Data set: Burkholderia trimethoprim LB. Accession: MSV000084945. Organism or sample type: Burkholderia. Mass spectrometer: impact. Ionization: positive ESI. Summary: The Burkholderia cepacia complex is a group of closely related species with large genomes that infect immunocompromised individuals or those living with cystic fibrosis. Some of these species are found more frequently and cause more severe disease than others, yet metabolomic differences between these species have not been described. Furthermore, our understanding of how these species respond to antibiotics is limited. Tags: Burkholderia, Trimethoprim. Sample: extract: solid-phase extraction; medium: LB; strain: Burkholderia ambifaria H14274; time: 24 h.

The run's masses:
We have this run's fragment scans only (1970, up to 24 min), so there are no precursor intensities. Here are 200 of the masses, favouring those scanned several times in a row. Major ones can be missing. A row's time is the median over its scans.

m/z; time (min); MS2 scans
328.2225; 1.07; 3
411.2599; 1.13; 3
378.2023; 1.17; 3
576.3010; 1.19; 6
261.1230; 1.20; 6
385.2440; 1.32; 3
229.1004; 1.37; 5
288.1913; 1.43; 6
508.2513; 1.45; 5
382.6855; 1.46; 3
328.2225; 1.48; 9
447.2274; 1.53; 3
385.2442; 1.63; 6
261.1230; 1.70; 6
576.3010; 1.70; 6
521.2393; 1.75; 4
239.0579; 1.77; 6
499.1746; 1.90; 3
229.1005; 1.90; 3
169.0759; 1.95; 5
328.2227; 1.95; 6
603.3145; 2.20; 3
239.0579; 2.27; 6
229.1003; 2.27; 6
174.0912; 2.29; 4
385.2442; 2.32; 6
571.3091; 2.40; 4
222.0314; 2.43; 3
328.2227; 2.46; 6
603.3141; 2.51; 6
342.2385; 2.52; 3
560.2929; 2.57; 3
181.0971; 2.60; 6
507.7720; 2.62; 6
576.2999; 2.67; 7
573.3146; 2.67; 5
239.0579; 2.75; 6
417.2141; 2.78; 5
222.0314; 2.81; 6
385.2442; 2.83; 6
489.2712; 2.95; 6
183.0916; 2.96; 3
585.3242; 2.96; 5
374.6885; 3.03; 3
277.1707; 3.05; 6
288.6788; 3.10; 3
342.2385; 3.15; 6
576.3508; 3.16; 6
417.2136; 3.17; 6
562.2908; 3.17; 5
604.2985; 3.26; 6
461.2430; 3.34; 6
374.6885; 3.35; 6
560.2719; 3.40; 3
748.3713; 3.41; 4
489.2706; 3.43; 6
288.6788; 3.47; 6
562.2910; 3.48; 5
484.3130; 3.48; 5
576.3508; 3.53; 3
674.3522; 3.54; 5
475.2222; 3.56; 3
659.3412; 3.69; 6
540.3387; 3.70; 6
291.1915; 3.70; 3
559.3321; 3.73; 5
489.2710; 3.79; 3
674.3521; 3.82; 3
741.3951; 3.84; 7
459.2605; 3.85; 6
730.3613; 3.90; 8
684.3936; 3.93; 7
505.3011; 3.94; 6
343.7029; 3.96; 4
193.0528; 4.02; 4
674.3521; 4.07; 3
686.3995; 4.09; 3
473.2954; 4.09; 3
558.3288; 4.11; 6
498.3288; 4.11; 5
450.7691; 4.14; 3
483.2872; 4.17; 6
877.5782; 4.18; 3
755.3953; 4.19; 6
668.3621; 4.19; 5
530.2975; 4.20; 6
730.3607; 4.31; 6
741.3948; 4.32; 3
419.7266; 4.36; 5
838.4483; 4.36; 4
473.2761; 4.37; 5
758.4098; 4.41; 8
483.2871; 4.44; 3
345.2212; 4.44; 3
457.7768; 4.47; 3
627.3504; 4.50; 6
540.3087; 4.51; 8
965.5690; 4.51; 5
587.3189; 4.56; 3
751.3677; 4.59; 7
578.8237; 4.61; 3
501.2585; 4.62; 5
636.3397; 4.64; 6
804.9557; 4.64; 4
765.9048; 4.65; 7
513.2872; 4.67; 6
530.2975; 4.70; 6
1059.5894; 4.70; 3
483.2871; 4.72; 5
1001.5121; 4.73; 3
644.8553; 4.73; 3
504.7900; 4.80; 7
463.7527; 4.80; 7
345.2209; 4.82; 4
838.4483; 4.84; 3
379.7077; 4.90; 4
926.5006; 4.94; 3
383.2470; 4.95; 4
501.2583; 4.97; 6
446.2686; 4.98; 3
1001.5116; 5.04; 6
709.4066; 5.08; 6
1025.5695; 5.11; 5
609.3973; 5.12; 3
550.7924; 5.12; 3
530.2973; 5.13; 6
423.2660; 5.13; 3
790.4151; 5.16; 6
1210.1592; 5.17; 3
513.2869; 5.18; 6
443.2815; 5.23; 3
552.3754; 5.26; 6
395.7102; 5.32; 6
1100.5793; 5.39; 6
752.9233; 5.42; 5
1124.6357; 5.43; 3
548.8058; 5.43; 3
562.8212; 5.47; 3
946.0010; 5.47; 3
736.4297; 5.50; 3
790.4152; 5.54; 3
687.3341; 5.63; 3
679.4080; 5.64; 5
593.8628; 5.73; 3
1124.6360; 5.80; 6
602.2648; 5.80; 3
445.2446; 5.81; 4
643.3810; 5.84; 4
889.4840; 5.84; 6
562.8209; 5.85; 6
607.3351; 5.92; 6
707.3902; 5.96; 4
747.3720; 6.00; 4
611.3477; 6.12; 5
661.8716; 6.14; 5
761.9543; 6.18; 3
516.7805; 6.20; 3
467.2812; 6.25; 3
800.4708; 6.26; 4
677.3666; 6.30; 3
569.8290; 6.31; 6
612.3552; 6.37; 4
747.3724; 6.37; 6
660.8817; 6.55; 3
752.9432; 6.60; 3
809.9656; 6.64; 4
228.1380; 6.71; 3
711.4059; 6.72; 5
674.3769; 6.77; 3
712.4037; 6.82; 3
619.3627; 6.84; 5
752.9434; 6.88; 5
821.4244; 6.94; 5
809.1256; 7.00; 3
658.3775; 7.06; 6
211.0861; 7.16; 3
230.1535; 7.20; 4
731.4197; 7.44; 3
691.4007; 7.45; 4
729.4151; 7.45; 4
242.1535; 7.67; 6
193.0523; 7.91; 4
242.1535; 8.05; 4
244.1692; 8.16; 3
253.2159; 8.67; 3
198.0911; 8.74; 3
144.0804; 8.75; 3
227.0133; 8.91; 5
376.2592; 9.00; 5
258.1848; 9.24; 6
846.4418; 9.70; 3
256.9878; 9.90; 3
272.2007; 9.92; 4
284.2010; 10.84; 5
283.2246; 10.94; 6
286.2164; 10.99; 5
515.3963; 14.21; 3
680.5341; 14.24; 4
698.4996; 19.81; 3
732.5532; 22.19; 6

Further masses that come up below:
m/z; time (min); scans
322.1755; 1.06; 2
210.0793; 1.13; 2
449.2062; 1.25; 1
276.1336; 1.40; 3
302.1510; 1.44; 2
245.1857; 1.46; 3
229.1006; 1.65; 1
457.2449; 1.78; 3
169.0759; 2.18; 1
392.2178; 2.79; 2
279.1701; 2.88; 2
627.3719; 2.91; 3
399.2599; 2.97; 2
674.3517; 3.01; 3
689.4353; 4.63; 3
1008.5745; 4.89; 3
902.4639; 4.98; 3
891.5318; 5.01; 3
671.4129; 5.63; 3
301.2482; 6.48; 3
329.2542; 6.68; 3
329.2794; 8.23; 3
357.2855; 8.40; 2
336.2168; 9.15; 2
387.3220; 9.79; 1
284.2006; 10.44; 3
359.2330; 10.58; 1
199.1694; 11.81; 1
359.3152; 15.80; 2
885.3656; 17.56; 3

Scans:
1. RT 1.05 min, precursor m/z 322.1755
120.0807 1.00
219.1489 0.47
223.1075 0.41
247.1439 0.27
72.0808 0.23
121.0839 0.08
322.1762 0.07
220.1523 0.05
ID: [M+H]+ of C16H23N3O4; probably Val-Phe-Gly, CC(C)C(N)C(=O)NC(Cc1ccccc1)C(=O)NCC(=O)O or a near isomer. Estimated probability 0.78. Likely class: Polypeptides.
Assigned peaks:
m/z 72.0808 C4H10N+
m/z 120.0807 C8H10N+
m/z 219.1489 C13H19N2O+
m/z 223.1075 C11H15N2O3+ (loss of C5H9NO)
m/z 247.1439 C14H19N2O2+ (loss of C2H5NO2)
m/z 322.1762 precursor

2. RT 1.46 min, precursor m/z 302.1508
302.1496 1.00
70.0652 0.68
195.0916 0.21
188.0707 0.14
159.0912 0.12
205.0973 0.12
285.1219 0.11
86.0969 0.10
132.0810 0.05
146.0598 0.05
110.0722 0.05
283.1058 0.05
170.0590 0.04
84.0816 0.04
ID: Tentatively prolyltryptophan, O=C(O)C(Cc1c[nH]c2ccccc12)NC(=O)C1CCCN1 or a related isomer (C16H19N3O3, [M+H]+). Estimated probability 0.66. Likely class: Carboxylic acids and derivatives.
Assigned peaks:
m/z 70.0652 C4H8N+
m/z 84.0816 C5H10N+
m/z 86.0969 C5H12N+
m/z 110.0722 C5H8N3+
m/z 132.0810 C9H10N+
m/z 146.0598 C9H8NO+
m/z 159.0912 C10H11N2+
m/z 188.0707 C11H10NO2+
m/z 195.0916 C13H11N2+
m/z 205.0973 C11H13N2O2+ (loss of C5H7NO)
m/z 302.1496 precursor

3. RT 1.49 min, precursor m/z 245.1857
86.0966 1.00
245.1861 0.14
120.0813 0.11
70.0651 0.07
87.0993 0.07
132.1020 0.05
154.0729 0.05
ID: Tentatively H-Leu-Ile-OH, CCC(C)C(NC(=O)C(N)CC(C)C)C(=O)O or a related isomer (C12H24N2O3, [M+H]+). Estimated probability 0.55. Likely class: Carboxylic acids and derivatives.
Assigned peaks:
m/z 70.0651 C4H8N+
m/z 86.0966 C5H12N+
m/z 120.0813 C8H10N+
m/z 132.1020 C6H14NO2+
m/z 245.1861 precursor

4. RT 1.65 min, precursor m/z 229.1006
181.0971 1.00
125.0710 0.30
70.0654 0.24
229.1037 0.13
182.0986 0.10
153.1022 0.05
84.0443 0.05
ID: Tentatively cyclo(methionylpropyl), CSCCC1NC(=O)C2CCCN2C1=O or a related isomer (C10H16N2O2S, [M+H]+). Estimated probability 0.60.
Assigned peaks:
m/z 70.0654 C4H8N+
m/z 84.0443 C4H6NO+
m/z 125.0710 C6H9N2O+
m/z 153.1022 C8H13N2O+ (loss of C2H4OS)
m/z 181.0971 C9H13N2O2+ (loss of CH4S)

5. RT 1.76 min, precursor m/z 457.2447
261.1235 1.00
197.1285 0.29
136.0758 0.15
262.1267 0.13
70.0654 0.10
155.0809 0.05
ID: Tentatively Mabetailiamide, CC(C)C1NC(=O)C2CCCN2C(=O)C(Cc2ccc(O)cc2)NC(=O)C2CCCN2C1=O or a related isomer (C24H32N4O5, [M+H]+). Estimated probability 0.60. Likely class: Carboxylic acids and derivatives.
Assigned peaks:
m/z 70.0654 C4H8N+
m/z 136.0758 C8H10NO+
m/z 155.0809 C7H11N2O2+
m/z 197.1285 C10H17N2O2+
m/z 261.1235 C14H17N2O3+

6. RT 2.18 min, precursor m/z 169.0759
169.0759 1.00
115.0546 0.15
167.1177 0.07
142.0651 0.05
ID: Tentatively Norharman, c1ccc2c(c1)[nH]c1cnccc12 (C11H8N2, [M+H]+). Estimated probability 0.55. Likely class: Indoles and derivatives.
Ranked candidates for C11H8N2 [M+H]+:
Norharman, c1ccc2c(c1)[nH]c1cnccc12: 0.55
5-Carboline, c1ccc2c(c1)[nH]c1ccncc12: 0.04
other: 0.41
Assigned peaks:
m/z 115.0546 C9H7+ (loss of C2H2N2)
m/z 142.0651 C10H8N+ (loss of HCN)
m/z 169.0759 precursor

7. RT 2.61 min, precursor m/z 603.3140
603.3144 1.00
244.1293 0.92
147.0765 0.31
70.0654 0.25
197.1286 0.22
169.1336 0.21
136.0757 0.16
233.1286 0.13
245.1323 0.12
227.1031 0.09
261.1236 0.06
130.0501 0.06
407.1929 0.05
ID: [M+H]+ of C29H42N6O8; probably CC(C)C(N)C(=O)N1CCCC1C(=O)NC(Cc1ccc(O)cc1)C(=O)N1CCCC1C(=O)NC(CCC(N)=O)C(=O)O or a near isomer. Estimated probability 0.79. Likely class: Polypeptides.
Assigned peaks:
m/z 70.0654 C4H8N+
m/z 130.0501 C5H8NO3+
m/z 136.0757 C8H10NO+
m/z 147.0765 C5H11N2O3+
m/z 169.1336 C9H17N2O+
m/z 197.1286 C10H17N2O2+
m/z 233.1286 C13H17N2O2+
m/z 244.1293 C10H18N3O4+
m/z 261.1236 C14H17N2O3+
m/z 407.1929 C19H27N4O6+
m/z 603.3144 precursor

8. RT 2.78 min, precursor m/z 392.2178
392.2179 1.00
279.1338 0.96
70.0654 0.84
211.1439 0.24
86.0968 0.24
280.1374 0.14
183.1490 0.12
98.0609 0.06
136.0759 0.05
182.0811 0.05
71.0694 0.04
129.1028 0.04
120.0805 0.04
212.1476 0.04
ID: Tentatively Ile-Pro-Tyr, CCC(C)C(N)C(=O)N1CCCC1C(=O)NC(Cc1ccc(O)cc1)C(=O)O or a related isomer (C20H29N3O5, [M+H]+). Estimated probability 0.53. Likely class: Carboxylic acids and derivatives.
Ranked candidates for C20H29N3O5 [M+H]+:
Ile-Pro-Tyr, CCC(C)C(N)C(=O)N1CCCC1C(=O)NC(Cc1ccc(O)cc1)C(=O)O: 0.29
Leu-Pro-Tyr, CC(C)CC(N)C(=O)N1CCCC1C(=O)NC(Cc1ccc(O)cc1)C(=O)O: 0.15
other: 0.56
Assigned peaks:
m/z 70.0654 C4H8N+
m/z 86.0968 C5H12N+
m/z 98.0609 C5H8NO+
m/z 120.0805 C8H10N+
m/z 129.1028 C6H13N2O+
m/z 136.0759 C8H10NO+
m/z 182.0811 C9H12NO3+
m/z 211.1439 C11H19N2O2+
m/z 279.1338 C14H19N2O4+
m/z 392.2179 precursor

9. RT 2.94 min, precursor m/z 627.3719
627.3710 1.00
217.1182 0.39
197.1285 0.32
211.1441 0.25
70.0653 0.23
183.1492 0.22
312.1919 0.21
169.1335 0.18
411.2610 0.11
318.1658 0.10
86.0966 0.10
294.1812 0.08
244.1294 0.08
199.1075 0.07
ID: Tentatively CCC(C)C(NC(=O)C1CCCN1C(=O)C(N)C(C)C)C(=O)NC(C(=O)N1CCCC1C(=O)NC(C(=O)O)C(C)O)C(C)O or a related isomer (C29H50N6O9, [M+H]+). Estimated probability 0.52. Likely class: Polypeptides.
Ranked candidates for C29H50N6O9 [M+H]+:
CCC(C)C(NC(=O)C1CCCN1C(=O)C(N)C(C)C)C(=O)NC(C(=O)N1CCCC1C(=O)NC(C(=O)O)C(C)O)C(C)O: 0.12
CC(C)CC(NC(=O)C1CCCN1C(=O)C(N)C(C)C)C(=O)NC(C(=O)N1CCCC1C(=O)NC(C(=O)O)C(C)O)C(C)O (in silico): 0.03
other: 0.85
Assigned peaks:
m/z 70.0653 C4H8N+
m/z 86.0966 C5H12N+
m/z 169.1335 C9H17N2O+
m/z 197.1285 C10H17N2O2+
m/z 199.1075 C9H15N2O3+
m/z 211.1441 C11H19N2O2+
m/z 217.1182 C9H17N2O4+
m/z 244.1294 C10H18N3O4+
m/z 294.1812 C15H24N3O3+
m/z 312.1919 C15H26N3O4+
m/z 318.1658 C13H24N3O6+
m/z 411.2610 C20H35N4O5+
m/z 627.3710 precursor

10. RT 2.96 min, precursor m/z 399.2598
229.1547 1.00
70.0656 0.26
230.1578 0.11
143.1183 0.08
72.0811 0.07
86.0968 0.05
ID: Tentatively CCC(C)C(NC(=O)C1CCCN1C(=O)C(NC(=O)C(C)N)C(C)C)C(=O)O or a related isomer (C19H34N4O5, [M+H]+). Estimated probability 0.52.
Ranked candidates for C19H34N4O5 [M+H]+:
CCC(C)C(NC(=O)C1CCCN1C(=O)C(NC(=O)C(C)N)C(C)C)C(=O)O: 0.36
CC(C)CC(NC(=O)C1CCCN1C(=O)C(NC(=O)C(C)N)C(C)C)C(=O)O (in silico): 0.03
other: 0.61
Assigned peaks:
m/z 70.0656 C4H8N+
m/z 72.0811 C4H10N+
m/z 86.0968 C5H12N+
m/z 143.1183 C7H15N2O+
m/z 229.1547 C11H21N2O3+

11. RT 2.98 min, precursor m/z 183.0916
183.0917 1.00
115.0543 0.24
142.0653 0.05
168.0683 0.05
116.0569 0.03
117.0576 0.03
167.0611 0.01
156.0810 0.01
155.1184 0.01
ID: Harman, Cc1nccc2c1[nH]c1ccccc12; C12H10N2, [M+H]+. No standard was run. Estimated probability 0.92. Likely class: Harmala alkaloids.
Ranked candidates for C12H10N2 [M+H]+:
Harman, Cc1nccc2c1[nH]c1ccccc12: 0.92
other: 0.08
Assigned peaks:
m/z 115.0543 C9H7+ (loss of C3H4N2)
m/z 142.0653 C10H8N+ (loss of C2H3N)
m/z 156.0810 C11H10N+ (loss of HCN)
m/z 167.0611 C11H7N2+ (loss of CH4)
m/z 168.0683 C11H8N2+•
m/z 183.0917 precursor

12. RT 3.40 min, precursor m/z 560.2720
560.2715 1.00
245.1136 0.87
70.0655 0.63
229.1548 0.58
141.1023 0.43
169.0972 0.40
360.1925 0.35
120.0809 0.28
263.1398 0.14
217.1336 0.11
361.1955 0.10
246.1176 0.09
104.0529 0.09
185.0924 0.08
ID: [M+H]+ of C27H37N5O8; probably CC(N)C(=O)N1CCCC1C(=O)NC(Cc1ccccc1)C(=O)N1CCCC1C(=O)NC(CCC(=O)O)C(=O)O or a near isomer. Estimated probability 0.74.
Assigned peaks:
m/z 70.0655 C4H8N+
m/z 120.0809 C8H10N+
m/z 141.1023 C7H13N2O+
m/z 169.0972 C8H13N2O2+
m/z 185.0924 C8H13N2O3+
m/z 217.1336 C13H17N2O+
m/z 229.1548 C11H21N2O3+
m/z 245.1136 C10H17N2O5+
m/z 263.1398 C14H19N2O3+
m/z 360.1925 C19H26N3O4+
m/z 560.2715 precursor

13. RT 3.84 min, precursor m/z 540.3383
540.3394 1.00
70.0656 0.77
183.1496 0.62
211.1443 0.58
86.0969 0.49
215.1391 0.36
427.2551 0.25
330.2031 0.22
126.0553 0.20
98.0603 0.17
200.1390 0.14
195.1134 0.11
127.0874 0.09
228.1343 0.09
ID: Tentatively CCC(C)C(N)C(=O)N1CCCC1C(=O)N1CCCC1C(=O)NC(CC(C)C)C(=O)NC(C(=O)O)C(C)O or a related isomer (C26H45N5O7, [M+H]+). Estimated probability 0.52. Likely class: Polypeptides.
Ranked candidates for C26H45N5O7 [M+H]+:
CCC(C)C(N)C(=O)N1CCCC1C(=O)N1CCCC1C(=O)NC(CC(C)C)C(=O)NC(C(=O)O)C(C)O: 0.28
CCC(C)C(N)C(=O)N1CCCC1C(=O)N1CCCC1C(=O)NC(C(=O)NC(C(=O)O)C(C)O)C(C)CC (in silico): 0.03
CC(C)CC(N)C(=O)N1CCCC1C(=O)N1CCCC1C(=O)NC(CC(C)C)C(=O)NC(C(=O)O)C(C)O (in silico): 0.03
other: 0.66
Assigned peaks:
m/z 70.0656 C4H8N+
m/z 86.0969 C5H12N+
m/z 98.0603 C5H8NO+
m/z 126.0553 C6H8NO2+
m/z 127.0874 C6H11N2O+
m/z 195.1134 C10H15N2O2+
m/z 200.1390 C9H18N3O2+
m/z 211.1443 C11H19N2O2+
m/z 215.1391 C10H19N2O3+
m/z 228.1343 C10H18N3O3+
m/z 330.2031 C15H28N3O5+
m/z 427.2551 C20H35N4O6+
m/z 540.3394 precursor

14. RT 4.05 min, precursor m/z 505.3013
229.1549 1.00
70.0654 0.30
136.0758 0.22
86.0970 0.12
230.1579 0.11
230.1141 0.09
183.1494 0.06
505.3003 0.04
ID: Tentatively CCC(C)C(NC(=O)C1CCCN1C(=O)C(NC(=O)C(N)Cc1ccc(O)cc1)C(C)CC)C(=O)O or a related isomer (C26H40N4O6, [M+H]+). Estimated probability 0.53.
Assigned peaks:
m/z 70.0654 C4H8N+
m/z 86.0970 C5H12N+
m/z 136.0758 C8H10NO+
m/z 229.1549 C11H21N2O3+
m/z 230.1141 C9H16N3O4+
m/z 505.3003 precursor

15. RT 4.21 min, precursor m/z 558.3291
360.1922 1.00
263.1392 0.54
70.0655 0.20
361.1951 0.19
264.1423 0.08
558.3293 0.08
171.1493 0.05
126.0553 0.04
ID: [M+H]+ of C29H43N5O6; probably CC(C)C(N)C(=O)NC(C(=O)N1CCCC1C(=O)N1CCCC1C(=O)NC(Cc1ccccc1)C(=O)O)C(C)C or a near isomer. Estimated probability 0.79. Likely class: Polypeptides.
Assigned peaks:
m/z 70.0655 C4H8N+
m/z 126.0553 C6H8NO2+
m/z 171.1493 C9H19N2O+
m/z 263.1392 C14H19N2O3+
m/z 360.1922 C19H26N3O4+
m/z 558.3293 precursor

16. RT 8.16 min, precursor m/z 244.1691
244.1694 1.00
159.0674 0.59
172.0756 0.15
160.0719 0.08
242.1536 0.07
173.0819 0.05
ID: HHQ, CCCCCCCc1cc(=O)c2ccccc2[nH]1; C16H21NO, [M+H]+. No standard was run. Estimated probability 0.99.
Ranked candidates for C16H21NO [M+H]+:
HHQ, CCCCCCCc1cc(=O)c2ccccc2[nH]1: 0.99
other: 0.01
Assigned peaks:
m/z 159.0674 C10H9NO+•
m/z 172.0756 C11H10NO+ (loss of C5H12)
m/z 244.1694 precursor

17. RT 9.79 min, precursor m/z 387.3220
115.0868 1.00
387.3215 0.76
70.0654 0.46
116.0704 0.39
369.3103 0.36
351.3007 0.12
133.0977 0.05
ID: Level 3: C21H42N2O4 | [M+H]+ | 3-hydroxyhexadecanoyl ornithine or isomer | CCCCCCCCCCCCCC(O)CC(=O)NC(CCCN)C(=O)O Branching and double-bond position are not determined by this spectrum.
Assigned peaks:
m/z 70.0654 C4H8N+
m/z 115.0868 C5H11N2O+
m/z 116.0704 C5H10NO2+
m/z 133.0977 C5H13N2O2+
m/z 351.3007 C21H39N2O2+ (loss of 2 H2O)
m/z 369.3103 C21H41N2O3+ (loss of H2O)
m/z 387.3215 precursor

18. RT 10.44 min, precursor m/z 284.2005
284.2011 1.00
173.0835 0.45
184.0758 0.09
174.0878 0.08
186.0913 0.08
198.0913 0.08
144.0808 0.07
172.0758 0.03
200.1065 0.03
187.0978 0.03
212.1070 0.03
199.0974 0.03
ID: Tentatively 3-methyl-2-[(E)-non-2-enyl]-1H-quinolin-4-one, CCCCCCC=CCc1[nH]c2ccccc2c(=O)c1C (C19H25NO, [M+H]+). Estimated probability 0.62. Likely class: Quinolines and derivatives.
Ranked candidates for C19H25NO [M+H]+:
3-methyl-2-[(E)-non-2-enyl]-1H-quinolin-4-one, CCCCCCC=CCc1[nH]c2ccccc2c(=O)c1C: 0.62
2-methyl-3-[(Z)-non-2-enyl]-1H-quinolin-4-one, CCCCCCC=CCc1c(C)[nH]c2ccccc2c1=O: 0.06
other: 0.32
Assigned peaks:
m/z 144.0808 C10H10N+
m/z 172.0758 C11H10NO+
m/z 173.0835 C11H11NO+•
m/z 184.0758 C12H10NO+
m/z 186.0913 C12H12NO+ (loss of C7H14)
m/z 198.0913 C13H12NO+ (loss of C6H14)
m/z 200.1065 C13H14NO+ (loss of C6H12)
m/z 212.1070 C14H14NO+ (loss of C5H12)
m/z 284.2011 precursor

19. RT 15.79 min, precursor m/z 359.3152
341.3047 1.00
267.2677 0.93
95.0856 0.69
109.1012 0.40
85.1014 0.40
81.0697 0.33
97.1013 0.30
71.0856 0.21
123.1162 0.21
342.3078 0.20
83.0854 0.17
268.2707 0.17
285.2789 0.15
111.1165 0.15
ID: C21H42O4, [M+H]+: MG 18:0 or an isomer (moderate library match).
Assigned peaks:
m/z 71.0856 C5H11+
m/z 81.0697 C6H9+
m/z 83.0854 C6H11+
m/z 85.1014 C6H13+
m/z 95.0856 C7H11+
m/z 97.1013 C7H13+
m/z 109.1012 C8H13+
m/z 111.1165 C8H15+
m/z 123.1162 C9H15+
m/z 267.2677 C18H35O+ (loss of C3H8O3)
m/z 285.2789 C18H37O2+ (loss of C3H6O2)
m/z 341.3047 C21H41O3+ (loss of H2O)

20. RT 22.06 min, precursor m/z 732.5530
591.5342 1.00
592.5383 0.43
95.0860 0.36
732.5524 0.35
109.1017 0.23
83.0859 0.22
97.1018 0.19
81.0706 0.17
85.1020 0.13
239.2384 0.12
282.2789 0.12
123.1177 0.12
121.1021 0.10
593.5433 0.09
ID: Fragments are those of a phosphatidylethanolamine. Mass fits PE 35:1, C40H78NO8P, as [M+H]+.
Assigned peaks:
m/z 81.0706 C6H9+
m/z 83.0859 C6H11+
m/z 85.1020 C6H13+
m/z 95.0860 C7H11+
m/z 97.1018 C7H13+
m/z 109.1017 C8H13+
m/z 121.1021 C9H13+
m/z 123.1177 C9H15+
m/z 282.2789 C18H36NO+
m/z 591.5342 C38H71O4+
m/z 732.5524 precursor

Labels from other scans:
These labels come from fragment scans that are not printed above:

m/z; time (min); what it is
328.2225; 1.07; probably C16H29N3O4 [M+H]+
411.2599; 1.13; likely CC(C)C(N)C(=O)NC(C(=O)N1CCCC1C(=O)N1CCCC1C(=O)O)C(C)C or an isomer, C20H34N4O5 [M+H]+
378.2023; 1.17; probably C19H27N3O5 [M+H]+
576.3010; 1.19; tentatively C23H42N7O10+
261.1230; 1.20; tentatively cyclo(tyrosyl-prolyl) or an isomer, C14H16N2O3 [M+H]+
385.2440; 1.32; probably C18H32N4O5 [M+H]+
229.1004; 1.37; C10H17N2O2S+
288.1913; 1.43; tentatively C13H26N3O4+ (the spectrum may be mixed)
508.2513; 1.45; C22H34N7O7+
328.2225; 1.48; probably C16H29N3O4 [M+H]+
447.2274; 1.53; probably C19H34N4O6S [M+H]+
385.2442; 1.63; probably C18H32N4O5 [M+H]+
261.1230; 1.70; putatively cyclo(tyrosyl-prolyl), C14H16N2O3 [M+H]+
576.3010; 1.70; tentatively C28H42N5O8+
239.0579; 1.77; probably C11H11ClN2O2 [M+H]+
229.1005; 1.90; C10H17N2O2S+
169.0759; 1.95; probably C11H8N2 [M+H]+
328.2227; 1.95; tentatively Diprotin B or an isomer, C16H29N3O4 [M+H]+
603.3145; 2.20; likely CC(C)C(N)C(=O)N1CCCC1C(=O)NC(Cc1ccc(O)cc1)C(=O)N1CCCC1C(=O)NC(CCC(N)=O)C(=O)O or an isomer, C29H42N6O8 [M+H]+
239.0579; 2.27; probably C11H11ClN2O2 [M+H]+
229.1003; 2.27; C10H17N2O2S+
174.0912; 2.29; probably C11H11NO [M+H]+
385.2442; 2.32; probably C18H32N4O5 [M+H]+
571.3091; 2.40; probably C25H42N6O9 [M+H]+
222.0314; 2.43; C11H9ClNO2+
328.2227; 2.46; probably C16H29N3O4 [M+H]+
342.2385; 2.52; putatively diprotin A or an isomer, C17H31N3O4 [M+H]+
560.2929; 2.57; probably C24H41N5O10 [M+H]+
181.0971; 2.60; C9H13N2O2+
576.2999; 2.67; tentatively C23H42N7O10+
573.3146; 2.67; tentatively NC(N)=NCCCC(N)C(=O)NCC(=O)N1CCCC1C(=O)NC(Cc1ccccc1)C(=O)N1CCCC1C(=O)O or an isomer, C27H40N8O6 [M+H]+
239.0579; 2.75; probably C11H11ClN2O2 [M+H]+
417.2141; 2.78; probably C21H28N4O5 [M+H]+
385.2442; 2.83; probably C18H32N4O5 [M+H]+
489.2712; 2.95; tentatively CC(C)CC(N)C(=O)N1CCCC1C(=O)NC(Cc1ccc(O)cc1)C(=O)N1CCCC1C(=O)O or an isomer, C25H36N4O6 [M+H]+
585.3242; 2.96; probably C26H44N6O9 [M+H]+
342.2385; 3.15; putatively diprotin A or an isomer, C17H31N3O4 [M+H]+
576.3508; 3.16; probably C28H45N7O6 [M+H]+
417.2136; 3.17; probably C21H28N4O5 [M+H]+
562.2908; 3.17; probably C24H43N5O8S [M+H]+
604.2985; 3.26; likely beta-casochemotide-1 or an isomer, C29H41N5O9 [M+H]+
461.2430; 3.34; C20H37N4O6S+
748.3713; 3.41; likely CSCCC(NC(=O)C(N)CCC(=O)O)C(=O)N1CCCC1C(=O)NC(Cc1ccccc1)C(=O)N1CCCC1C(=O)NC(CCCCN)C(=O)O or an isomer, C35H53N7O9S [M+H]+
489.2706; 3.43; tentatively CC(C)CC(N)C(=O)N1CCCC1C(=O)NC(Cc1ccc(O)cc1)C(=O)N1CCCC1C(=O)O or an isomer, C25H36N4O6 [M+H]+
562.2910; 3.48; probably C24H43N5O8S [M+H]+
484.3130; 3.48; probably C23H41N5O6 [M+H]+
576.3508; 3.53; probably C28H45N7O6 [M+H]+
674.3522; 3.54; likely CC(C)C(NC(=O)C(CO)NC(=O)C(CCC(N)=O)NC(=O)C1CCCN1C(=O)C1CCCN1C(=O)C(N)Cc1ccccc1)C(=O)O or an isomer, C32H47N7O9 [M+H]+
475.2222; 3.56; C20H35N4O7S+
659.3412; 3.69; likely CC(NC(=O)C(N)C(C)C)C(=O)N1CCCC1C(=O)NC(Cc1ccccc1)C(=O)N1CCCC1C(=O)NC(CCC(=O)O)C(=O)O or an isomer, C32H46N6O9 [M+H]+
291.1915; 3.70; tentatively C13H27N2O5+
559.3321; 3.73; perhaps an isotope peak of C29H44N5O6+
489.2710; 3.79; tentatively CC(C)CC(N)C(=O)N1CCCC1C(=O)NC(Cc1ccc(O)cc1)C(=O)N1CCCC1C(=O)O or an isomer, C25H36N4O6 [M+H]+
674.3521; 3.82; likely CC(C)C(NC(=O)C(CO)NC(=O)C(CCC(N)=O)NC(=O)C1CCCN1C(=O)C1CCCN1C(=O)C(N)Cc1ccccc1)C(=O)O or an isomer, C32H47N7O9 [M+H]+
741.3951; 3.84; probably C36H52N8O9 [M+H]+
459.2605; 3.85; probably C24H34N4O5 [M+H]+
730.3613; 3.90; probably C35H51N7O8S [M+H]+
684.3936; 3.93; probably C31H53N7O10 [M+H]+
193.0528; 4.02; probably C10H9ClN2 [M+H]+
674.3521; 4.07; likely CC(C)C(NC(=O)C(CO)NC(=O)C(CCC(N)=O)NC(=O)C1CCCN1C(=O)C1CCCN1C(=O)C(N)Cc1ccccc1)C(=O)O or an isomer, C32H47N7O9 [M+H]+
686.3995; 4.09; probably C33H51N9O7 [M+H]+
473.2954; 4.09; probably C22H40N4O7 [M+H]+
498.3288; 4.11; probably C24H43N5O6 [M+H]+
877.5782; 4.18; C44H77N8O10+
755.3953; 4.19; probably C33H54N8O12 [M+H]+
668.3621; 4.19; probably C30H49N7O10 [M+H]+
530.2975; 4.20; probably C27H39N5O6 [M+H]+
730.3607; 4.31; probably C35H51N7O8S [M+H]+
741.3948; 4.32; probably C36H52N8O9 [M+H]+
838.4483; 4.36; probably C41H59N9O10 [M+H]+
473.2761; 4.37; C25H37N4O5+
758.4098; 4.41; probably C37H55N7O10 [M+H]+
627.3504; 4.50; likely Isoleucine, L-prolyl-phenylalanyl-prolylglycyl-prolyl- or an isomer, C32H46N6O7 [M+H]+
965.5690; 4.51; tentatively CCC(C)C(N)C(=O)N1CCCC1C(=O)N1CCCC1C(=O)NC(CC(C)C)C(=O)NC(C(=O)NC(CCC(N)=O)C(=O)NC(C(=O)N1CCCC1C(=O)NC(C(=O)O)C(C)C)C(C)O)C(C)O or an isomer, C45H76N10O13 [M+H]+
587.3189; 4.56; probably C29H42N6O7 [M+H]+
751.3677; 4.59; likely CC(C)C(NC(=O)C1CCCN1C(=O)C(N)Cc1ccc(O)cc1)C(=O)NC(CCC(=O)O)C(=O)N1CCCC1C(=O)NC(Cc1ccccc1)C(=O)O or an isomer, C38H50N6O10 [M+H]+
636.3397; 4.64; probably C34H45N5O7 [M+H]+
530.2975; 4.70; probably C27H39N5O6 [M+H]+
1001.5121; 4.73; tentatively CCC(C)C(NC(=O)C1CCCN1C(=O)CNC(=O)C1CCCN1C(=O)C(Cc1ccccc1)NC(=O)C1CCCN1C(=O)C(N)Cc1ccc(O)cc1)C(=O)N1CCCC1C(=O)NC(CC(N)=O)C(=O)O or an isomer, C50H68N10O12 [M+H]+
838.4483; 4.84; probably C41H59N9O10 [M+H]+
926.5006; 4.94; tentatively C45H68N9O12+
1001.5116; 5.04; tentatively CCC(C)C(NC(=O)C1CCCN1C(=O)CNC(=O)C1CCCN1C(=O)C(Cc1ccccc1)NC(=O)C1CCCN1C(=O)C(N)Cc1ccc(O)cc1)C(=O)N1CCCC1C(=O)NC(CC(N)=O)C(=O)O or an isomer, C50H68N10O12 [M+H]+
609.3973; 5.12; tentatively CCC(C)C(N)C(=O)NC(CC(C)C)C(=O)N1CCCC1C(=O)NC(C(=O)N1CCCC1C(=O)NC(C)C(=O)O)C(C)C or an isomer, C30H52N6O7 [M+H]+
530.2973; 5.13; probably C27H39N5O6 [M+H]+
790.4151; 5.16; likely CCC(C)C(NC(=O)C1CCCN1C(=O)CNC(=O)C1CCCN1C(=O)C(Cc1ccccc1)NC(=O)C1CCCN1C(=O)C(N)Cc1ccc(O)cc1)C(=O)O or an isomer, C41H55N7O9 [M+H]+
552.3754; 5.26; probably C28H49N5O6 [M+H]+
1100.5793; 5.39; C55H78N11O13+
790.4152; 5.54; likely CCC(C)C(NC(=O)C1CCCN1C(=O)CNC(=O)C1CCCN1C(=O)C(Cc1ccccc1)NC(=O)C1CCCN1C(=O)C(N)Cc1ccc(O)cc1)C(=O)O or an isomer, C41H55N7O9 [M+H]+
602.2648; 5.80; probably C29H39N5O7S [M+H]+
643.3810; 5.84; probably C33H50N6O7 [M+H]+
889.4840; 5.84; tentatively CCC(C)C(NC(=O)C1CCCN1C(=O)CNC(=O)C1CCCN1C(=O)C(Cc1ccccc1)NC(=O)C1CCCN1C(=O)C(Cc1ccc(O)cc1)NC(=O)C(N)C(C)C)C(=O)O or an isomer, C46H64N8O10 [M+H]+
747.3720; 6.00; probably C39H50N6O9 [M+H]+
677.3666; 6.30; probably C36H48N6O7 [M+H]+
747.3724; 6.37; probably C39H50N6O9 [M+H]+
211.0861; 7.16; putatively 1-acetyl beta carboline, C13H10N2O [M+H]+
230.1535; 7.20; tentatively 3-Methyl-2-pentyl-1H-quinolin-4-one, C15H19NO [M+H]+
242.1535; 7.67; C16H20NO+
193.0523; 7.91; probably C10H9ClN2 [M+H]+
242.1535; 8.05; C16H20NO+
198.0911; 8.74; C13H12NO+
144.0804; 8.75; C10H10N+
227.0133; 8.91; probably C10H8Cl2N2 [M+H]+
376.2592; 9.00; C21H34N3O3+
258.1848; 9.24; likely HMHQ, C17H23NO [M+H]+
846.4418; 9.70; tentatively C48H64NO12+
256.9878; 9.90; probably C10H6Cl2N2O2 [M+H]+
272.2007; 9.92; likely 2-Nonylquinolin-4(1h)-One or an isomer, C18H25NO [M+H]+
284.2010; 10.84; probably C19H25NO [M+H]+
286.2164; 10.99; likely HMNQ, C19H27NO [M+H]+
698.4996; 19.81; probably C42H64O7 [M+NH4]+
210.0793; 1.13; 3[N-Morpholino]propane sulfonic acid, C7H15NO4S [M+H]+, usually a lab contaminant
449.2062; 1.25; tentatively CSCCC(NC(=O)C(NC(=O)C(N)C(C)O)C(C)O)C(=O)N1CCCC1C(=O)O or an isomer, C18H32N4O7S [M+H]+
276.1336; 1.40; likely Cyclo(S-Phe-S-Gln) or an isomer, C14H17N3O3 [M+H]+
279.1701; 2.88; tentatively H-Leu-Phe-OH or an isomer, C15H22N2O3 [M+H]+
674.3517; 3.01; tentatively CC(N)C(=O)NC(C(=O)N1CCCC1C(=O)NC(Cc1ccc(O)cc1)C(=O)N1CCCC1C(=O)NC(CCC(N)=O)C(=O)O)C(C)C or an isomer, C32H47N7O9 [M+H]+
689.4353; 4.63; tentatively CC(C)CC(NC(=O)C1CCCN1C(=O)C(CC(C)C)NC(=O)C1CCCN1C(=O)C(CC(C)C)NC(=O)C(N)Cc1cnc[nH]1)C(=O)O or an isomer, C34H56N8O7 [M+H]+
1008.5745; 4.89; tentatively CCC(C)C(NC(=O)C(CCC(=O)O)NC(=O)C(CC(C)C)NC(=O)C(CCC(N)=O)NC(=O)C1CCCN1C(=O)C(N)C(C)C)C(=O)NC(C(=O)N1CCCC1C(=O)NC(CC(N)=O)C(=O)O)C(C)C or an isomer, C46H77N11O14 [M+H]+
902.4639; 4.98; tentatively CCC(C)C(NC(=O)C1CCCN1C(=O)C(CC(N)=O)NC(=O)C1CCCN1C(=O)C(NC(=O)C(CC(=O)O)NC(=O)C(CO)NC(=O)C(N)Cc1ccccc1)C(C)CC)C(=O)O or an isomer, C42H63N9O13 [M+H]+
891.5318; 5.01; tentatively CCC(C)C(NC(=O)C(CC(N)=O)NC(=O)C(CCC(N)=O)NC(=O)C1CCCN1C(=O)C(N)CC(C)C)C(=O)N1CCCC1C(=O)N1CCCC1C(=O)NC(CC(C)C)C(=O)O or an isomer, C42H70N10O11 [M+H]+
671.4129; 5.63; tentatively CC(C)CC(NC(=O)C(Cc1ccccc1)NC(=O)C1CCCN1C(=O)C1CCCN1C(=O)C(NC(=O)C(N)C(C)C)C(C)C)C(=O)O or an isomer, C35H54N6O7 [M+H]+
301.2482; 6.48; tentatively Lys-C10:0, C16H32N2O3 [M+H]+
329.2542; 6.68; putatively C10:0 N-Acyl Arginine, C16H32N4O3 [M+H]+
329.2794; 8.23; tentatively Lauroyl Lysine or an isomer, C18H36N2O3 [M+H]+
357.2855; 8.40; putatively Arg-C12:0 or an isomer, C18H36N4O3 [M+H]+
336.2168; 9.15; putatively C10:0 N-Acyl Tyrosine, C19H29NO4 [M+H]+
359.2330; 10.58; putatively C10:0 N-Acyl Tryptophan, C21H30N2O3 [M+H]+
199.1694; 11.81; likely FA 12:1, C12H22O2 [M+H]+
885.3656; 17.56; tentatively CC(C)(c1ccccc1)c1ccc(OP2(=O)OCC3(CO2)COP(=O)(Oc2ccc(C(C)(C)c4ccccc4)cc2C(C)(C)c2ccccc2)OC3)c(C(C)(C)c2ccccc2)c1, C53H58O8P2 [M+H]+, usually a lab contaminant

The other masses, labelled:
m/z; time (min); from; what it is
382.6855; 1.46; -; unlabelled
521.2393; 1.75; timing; probably [2M+H]+ of the molecule that gives 261.1230 (putatively cyclo(tyrosyl-prolyl))
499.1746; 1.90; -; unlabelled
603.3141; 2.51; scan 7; likely CC(C)C(N)C(=O)N1CCCC1C(=O)NC(Cc1ccc(O)cc1)C(=O)N1CCCC1C(=O)NC(CCC(N)=O)C(=O)O or an isomer, C29H42N6O8 [M+H]+
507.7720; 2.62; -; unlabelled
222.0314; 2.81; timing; probably [M+H-NH3]+ of the molecule that gives 239.0579 (C11H11ClN2O2)
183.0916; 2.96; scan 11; Harman, C12H10N2 [M+H]+
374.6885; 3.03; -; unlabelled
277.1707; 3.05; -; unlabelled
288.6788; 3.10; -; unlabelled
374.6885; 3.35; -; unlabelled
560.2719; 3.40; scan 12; likely CC(N)C(=O)N1CCCC1C(=O)NC(Cc1ccccc1)C(=O)N1CCCC1C(=O)NC(CCC(=O)O)C(=O)O or an isomer, C27H37N5O8 [M+H]+
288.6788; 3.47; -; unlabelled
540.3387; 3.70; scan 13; tentatively CCC(C)C(N)C(=O)N1CCCC1C(=O)N1CCCC1C(=O)NC(CC(C)C)C(=O)NC(C(=O)O)C(C)O or an isomer, C26H45N5O7 [M+H]+
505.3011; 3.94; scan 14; tentatively CCC(C)C(NC(=O)C1CCCN1C(=O)C(NC(=O)C(N)Cc1ccc(O)cc1)C(C)CC)C(=O)O or an isomer, C26H40N4O6 [M+H]+
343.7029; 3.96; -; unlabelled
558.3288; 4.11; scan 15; likely CC(C)C(N)C(=O)NC(C(=O)N1CCCC1C(=O)N1CCCC1C(=O)NC(Cc1ccccc1)C(=O)O)C(C)C or an isomer, C29H43N5O6 [M+H]+
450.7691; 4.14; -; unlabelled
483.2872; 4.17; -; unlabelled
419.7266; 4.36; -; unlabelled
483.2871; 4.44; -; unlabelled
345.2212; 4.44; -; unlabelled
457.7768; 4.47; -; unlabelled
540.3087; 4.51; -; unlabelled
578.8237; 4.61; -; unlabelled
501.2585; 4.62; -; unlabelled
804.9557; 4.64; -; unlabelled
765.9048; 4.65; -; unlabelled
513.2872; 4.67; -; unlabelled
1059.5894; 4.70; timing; probably [2M+H]+ of the molecule that gives 530.2975 (C27H39N5O6)
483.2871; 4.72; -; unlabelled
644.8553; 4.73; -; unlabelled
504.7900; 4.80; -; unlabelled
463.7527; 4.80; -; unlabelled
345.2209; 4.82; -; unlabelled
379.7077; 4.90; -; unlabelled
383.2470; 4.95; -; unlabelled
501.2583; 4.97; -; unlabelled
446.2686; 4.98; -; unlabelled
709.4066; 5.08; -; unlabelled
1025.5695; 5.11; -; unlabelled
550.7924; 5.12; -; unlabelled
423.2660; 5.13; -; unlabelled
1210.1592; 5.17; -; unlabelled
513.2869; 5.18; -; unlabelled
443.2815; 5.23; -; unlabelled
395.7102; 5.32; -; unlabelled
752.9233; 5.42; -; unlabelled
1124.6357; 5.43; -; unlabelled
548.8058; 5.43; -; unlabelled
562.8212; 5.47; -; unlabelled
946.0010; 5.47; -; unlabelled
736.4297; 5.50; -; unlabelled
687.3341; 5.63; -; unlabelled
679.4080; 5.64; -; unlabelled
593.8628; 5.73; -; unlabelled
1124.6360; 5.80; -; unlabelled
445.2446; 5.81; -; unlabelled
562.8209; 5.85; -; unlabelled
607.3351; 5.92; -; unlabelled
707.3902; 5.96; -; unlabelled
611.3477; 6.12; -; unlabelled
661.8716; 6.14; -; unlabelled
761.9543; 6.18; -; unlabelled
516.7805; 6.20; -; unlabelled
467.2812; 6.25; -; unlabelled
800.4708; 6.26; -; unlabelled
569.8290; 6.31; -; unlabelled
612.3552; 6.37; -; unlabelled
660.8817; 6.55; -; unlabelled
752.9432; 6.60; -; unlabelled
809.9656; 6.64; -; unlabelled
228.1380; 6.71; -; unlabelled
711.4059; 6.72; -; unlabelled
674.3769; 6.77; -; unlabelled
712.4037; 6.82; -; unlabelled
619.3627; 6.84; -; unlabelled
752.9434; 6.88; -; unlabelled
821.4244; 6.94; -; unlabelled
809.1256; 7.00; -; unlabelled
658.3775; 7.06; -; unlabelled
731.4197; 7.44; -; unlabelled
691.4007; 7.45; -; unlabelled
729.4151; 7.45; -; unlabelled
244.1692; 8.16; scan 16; HHQ, C16H21NO [M+H]+
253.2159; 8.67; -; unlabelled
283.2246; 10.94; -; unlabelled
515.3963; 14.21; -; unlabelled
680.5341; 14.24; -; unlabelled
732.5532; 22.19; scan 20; PE 35:1, C40H78NO8P [M+H]+
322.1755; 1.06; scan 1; likely Val-Phe-Gly or an isomer, C16H23N3O4 [M+H]+
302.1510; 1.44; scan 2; tentatively prolyltryptophan or an isomer, C16H19N3O3 [M+H]+
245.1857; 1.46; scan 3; tentatively H-Leu-Ile-OH or an isomer, C12H24N2O3 [M+H]+
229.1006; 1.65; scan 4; tentatively cyclo(methionylpropyl) or an isomer, C10H16N2O2S [M+H]+
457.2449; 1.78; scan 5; tentatively Mabetailiamide or an isomer, C24H32N4O5 [M+H]+
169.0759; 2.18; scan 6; tentatively Norharman, C11H8N2 [M+H]+
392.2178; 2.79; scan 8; tentatively Ile-Pro-Tyr or an isomer, C20H29N3O5 [M+H]+
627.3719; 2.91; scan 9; tentatively CCC(C)C(NC(=O)C1CCCN1C(=O)C(N)C(C)C)C(=O)NC(C(=O)N1CCCC1C(=O)NC(C(=O)O)C(C)O)C(C)O or an isomer, C29H50N6O9 [M+H]+
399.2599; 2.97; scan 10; tentatively CCC(C)C(NC(=O)C1CCCN1C(=O)C(NC(=O)C(C)N)C(C)C)C(=O)O or an isomer, C19H34N4O5 [M+H]+
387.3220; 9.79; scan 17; tentatively 3-hydroxyhexadecanoyl ornithine or an isomer, C21H42N2O4 [M+H]+
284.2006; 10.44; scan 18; tentatively 3-methyl-2-[(E)-non-2-enyl]-1H-quinolin-4-one, C19H25NO [M+H]+
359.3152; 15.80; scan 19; tentatively MG 18:0 or an isomer, C21H42O4 [M+H]+

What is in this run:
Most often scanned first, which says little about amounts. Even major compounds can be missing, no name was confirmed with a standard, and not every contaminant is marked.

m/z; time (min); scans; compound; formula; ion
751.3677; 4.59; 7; likely CC(C)C(NC(=O)C1CCCN1C(=O)C(N)Cc1ccc(O)cc1)C(=O)NC(CCC(=O)O)C(=O)N1CCCC1C(=O)NC(Cc1ccccc1)C(=O)O or an isomer; C38H50N6O10; [M+H]+
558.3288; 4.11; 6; likely CC(C)C(N)C(=O)NC(C(=O)N1CCCC1C(=O)N1CCCC1C(=O)NC(Cc1ccccc1)C(=O)O)C(C)C or an isomer; C29H43N5O6; [M+H]+
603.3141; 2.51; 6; likely CC(C)C(N)C(=O)N1CCCC1C(=O)NC(Cc1ccc(O)cc1)C(=O)N1CCCC1C(=O)NC(CCC(N)=O)C(=O)O or an isomer; C29H42N6O8; [M+H]+
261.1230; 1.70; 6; putatively cyclo(tyrosyl-prolyl); C14H16N2O3; [M+H]+
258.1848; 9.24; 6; likely HMHQ; C17H23NO; [M+H]+
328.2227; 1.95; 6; tentatively Diprotin B or an isomer; C16H29N3O4; [M+H]+
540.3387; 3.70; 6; tentatively CCC(C)C(N)C(=O)N1CCCC1C(=O)N1CCCC1C(=O)NC(CC(C)C)C(=O)NC(C(=O)O)C(C)O or an isomer; C26H45N5O7; [M+H]+
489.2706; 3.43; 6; tentatively CC(C)CC(N)C(=O)N1CCCC1C(=O)NC(Cc1ccc(O)cc1)C(=O)N1CCCC1C(=O)O or an isomer; C25H36N4O6; [M+H]+
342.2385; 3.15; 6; putatively diprotin A or an isomer; C17H31N3O4; [M+H]+
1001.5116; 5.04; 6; tentatively CCC(C)C(NC(=O)C1CCCN1C(=O)CNC(=O)C1CCCN1C(=O)C(Cc1ccccc1)NC(=O)C1CCCN1C(=O)C(N)Cc1ccc(O)cc1)C(=O)N1CCCC1C(=O)NC(CC(N)=O)C(=O)O or an isomer; C50H68N10O12; [M+H]+
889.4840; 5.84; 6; tentatively CCC(C)C(NC(=O)C1CCCN1C(=O)CNC(=O)C1CCCN1C(=O)C(Cc1ccccc1)NC(=O)C1CCCN1C(=O)C(Cc1ccc(O)cc1)NC(=O)C(N)C(C)C)C(=O)O or an isomer; C46H64N8O10; [M+H]+
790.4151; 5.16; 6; likely CCC(C)C(NC(=O)C1CCCN1C(=O)CNC(=O)C1CCCN1C(=O)C(Cc1ccccc1)NC(=O)C1CCCN1C(=O)C(N)Cc1ccc(O)cc1)C(=O)O or an isomer; C41H55N7O9; [M+H]+
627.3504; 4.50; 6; likely Isoleucine, L-prolyl-phenylalanyl-prolylglycyl-prolyl- or an isomer; C32H46N6O7; [M+H]+
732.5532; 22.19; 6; PE 35:1; C40H78NO8P; [M+H]+
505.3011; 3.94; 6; tentatively CCC(C)C(NC(=O)C1CCCN1C(=O)C(NC(=O)C(N)Cc1ccc(O)cc1)C(C)CC)C(=O)O or an isomer; C26H40N4O6; [M+H]+
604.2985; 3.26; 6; likely beta-casochemotide-1 or an isomer; C29H41N5O9; [M+H]+
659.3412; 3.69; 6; likely CC(NC(=O)C(N)C(C)C)C(=O)N1CCCC1C(=O)NC(Cc1ccccc1)C(=O)N1CCCC1C(=O)NC(CCC(=O)O)C(=O)O or an isomer; C32H46N6O9; [M+H]+
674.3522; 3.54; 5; likely CC(C)C(NC(=O)C(CO)NC(=O)C(CCC(N)=O)NC(=O)C1CCCN1C(=O)C1CCCN1C(=O)C(N)Cc1ccccc1)C(=O)O or an isomer; C32H47N7O9; [M+H]+
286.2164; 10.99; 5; likely HMNQ; C19H27NO; [M+H]+
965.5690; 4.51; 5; tentatively CCC(C)C(N)C(=O)N1CCCC1C(=O)N1CCCC1C(=O)NC(CC(C)C)C(=O)NC(C(=O)NC(CCC(N)=O)C(=O)NC(C(=O)N1CCCC1C(=O)NC(C(=O)O)C(C)C)C(C)O)C(C)O or an isomer; C45H76N10O13; [M+H]+
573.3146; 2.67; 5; tentatively NC(N)=NCCCC(N)C(=O)NCC(=O)N1CCCC1C(=O)NC(Cc1ccccc1)C(=O)N1CCCC1C(=O)O or an isomer; C27H40N8O6; [M+H]+
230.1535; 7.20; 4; tentatively 3-Methyl-2-pentyl-1H-quinolin-4-one; C15H19NO; [M+H]+
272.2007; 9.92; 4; likely 2-Nonylquinolin-4(1h)-One or an isomer; C18H25NO; [M+H]+
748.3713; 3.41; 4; likely CSCCC(NC(=O)C(N)CCC(=O)O)C(=O)N1CCCC1C(=O)NC(Cc1ccccc1)C(=O)N1CCCC1C(=O)NC(CCCCN)C(=O)O or an isomer; C35H53N7O9S; [M+H]+
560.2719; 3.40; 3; likely CC(N)C(=O)N1CCCC1C(=O)NC(Cc1ccccc1)C(=O)N1CCCC1C(=O)NC(CCC(=O)O)C(=O)O or an isomer; C27H37N5O8; [M+H]+
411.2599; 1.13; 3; likely CC(C)C(N)C(=O)NC(C(=O)N1CCCC1C(=O)N1CCCC1C(=O)O)C(C)C or an isomer; C20H34N4O5; [M+H]+
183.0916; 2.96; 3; Harman; C12H10N2; [M+H]+
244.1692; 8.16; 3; HHQ; C16H21NO; [M+H]+
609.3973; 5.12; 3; tentatively CCC(C)C(N)C(=O)NC(CC(C)C)C(=O)N1CCCC1C(=O)NC(C(=O)N1CCCC1C(=O)NC(C)C(=O)O)C(C)C or an isomer; C30H52N6O7; [M+H]+
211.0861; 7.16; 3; putatively 1-acetyl beta carboline; C13H10N2O; [M+H]+
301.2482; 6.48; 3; tentatively Lys-C10:0; C16H32N2O3; [M+H]+
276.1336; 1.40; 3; likely Cyclo(S-Phe-S-Gln) or an isomer; C14H17N3O3; [M+H]+
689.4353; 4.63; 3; tentatively CC(C)CC(NC(=O)C1CCCN1C(=O)C(CC(C)C)NC(=O)C1CCCN1C(=O)C(CC(C)C)NC(=O)C(N)Cc1cnc[nH]1)C(=O)O or an isomer; C34H56N8O7; [M+H]+
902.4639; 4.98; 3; tentatively CCC(C)C(NC(=O)C1CCCN1C(=O)C(CC(N)=O)NC(=O)C1CCCN1C(=O)C(NC(=O)C(CC(=O)O)NC(=O)C(CO)NC(=O)C(N)Cc1ccccc1)C(C)CC)C(=O)O or an isomer; C42H63N9O13; [M+H]+
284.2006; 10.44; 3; tentatively 3-methyl-2-[(E)-non-2-enyl]-1H-quinolin-4-one; C19H25NO; [M+H]+
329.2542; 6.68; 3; putatively C10:0 N-Acyl Arginine; C16H32N4O3; [M+H]+
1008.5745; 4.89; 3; tentatively CCC(C)C(NC(=O)C(CCC(=O)O)NC(=O)C(CC(C)C)NC(=O)C(CCC(N)=O)NC(=O)C1CCCN1C(=O)C(N)C(C)C)C(=O)NC(C(=O)N1CCCC1C(=O)NC(CC(N)=O)C(=O)O)C(C)C or an isomer; C46H77N11O14; [M+H]+
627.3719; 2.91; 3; tentatively CCC(C)C(NC(=O)C1CCCN1C(=O)C(N)C(C)C)C(=O)NC(C(=O)N1CCCC1C(=O)NC(C(=O)O)C(C)O)C(C)O or an isomer; C29H50N6O9; [M+H]+
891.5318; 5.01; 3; tentatively CCC(C)C(NC(=O)C(CC(N)=O)NC(=O)C(CCC(N)=O)NC(=O)C1CCCN1C(=O)C(N)CC(C)C)C(=O)N1CCCC1C(=O)N1CCCC1C(=O)NC(CC(C)C)C(=O)O or an isomer; C42H70N10O11; [M+H]+
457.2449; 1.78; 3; tentatively Mabetailiamide or an isomer; C24H32N4O5; [M+H]+
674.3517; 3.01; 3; tentatively CC(N)C(=O)NC(C(=O)N1CCCC1C(=O)NC(Cc1ccc(O)cc1)C(=O)N1CCCC1C(=O)NC(CCC(N)=O)C(=O)O)C(C)C or an isomer; C32H47N7O9; [M+H]+
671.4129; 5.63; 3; tentatively CC(C)CC(NC(=O)C(Cc1ccccc1)NC(=O)C1CCCN1C(=O)C1CCCN1C(=O)C(NC(=O)C(N)C(C)C)C(C)C)C(=O)O or an isomer; C35H54N6O7; [M+H]+
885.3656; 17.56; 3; tentatively CC(C)(c1ccccc1)c1ccc(OP2(=O)OCC3(CO2)COP(=O)(Oc2ccc(C(C)(C)c4ccccc4)cc2C(C)(C)c2ccccc2)OC3)c(C(C)(C)c2ccccc2)c1, usually a lab contaminant; C53H58O8P2; [M+H]+
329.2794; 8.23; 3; tentatively Lauroyl Lysine or an isomer; C18H36N2O3; [M+H]+
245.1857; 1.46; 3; tentatively H-Leu-Ile-OH or an isomer; C12H24N2O3; [M+H]+
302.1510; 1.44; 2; tentatively prolyltryptophan or an isomer; C16H19N3O3; [M+H]+
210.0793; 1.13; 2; 3[N-Morpholino]propane sulfonic acid, usually a lab contaminant; C7H15NO4S; [M+H]+
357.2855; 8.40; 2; putatively Arg-C12:0 or an isomer; C18H36N4O3; [M+H]+
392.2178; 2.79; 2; tentatively Ile-Pro-Tyr or an isomer; C20H29N3O5; [M+H]+
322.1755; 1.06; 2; likely Val-Phe-Gly or an isomer; C16H23N3O4; [M+H]+
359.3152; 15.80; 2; tentatively MG 18:0 or an isomer; C21H42O4; [M+H]+
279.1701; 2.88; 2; tentatively H-Leu-Phe-OH or an isomer; C15H22N2O3; [M+H]+
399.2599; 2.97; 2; tentatively CCC(C)C(NC(=O)C1CCCN1C(=O)C(NC(=O)C(C)N)C(C)C)C(=O)O or an isomer; C19H34N4O5; [M+H]+
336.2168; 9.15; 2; putatively C10:0 N-Acyl Tyrosine; C19H29NO4; [M+H]+
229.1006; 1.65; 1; tentatively cyclo(methionylpropyl) or an isomer; C10H16N2O2S; [M+H]+
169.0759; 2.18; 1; tentatively Norharman; C11H8N2; [M+H]+
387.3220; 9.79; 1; tentatively 3-hydroxyhexadecanoyl ornithine or an isomer; C21H42N2O4; [M+H]+
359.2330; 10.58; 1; putatively C10:0 N-Acyl Tryptophan; C21H30N2O3; [M+H]+
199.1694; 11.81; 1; likely FA 12:1; C12H22O2; [M+H]+
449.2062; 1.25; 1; tentatively CSCCC(NC(=O)C(NC(=O)C(N)C(C)O)C(C)O)C(=O)N1CCCC1C(=O)O or an isomer; C18H32N4O7S; [M+H]+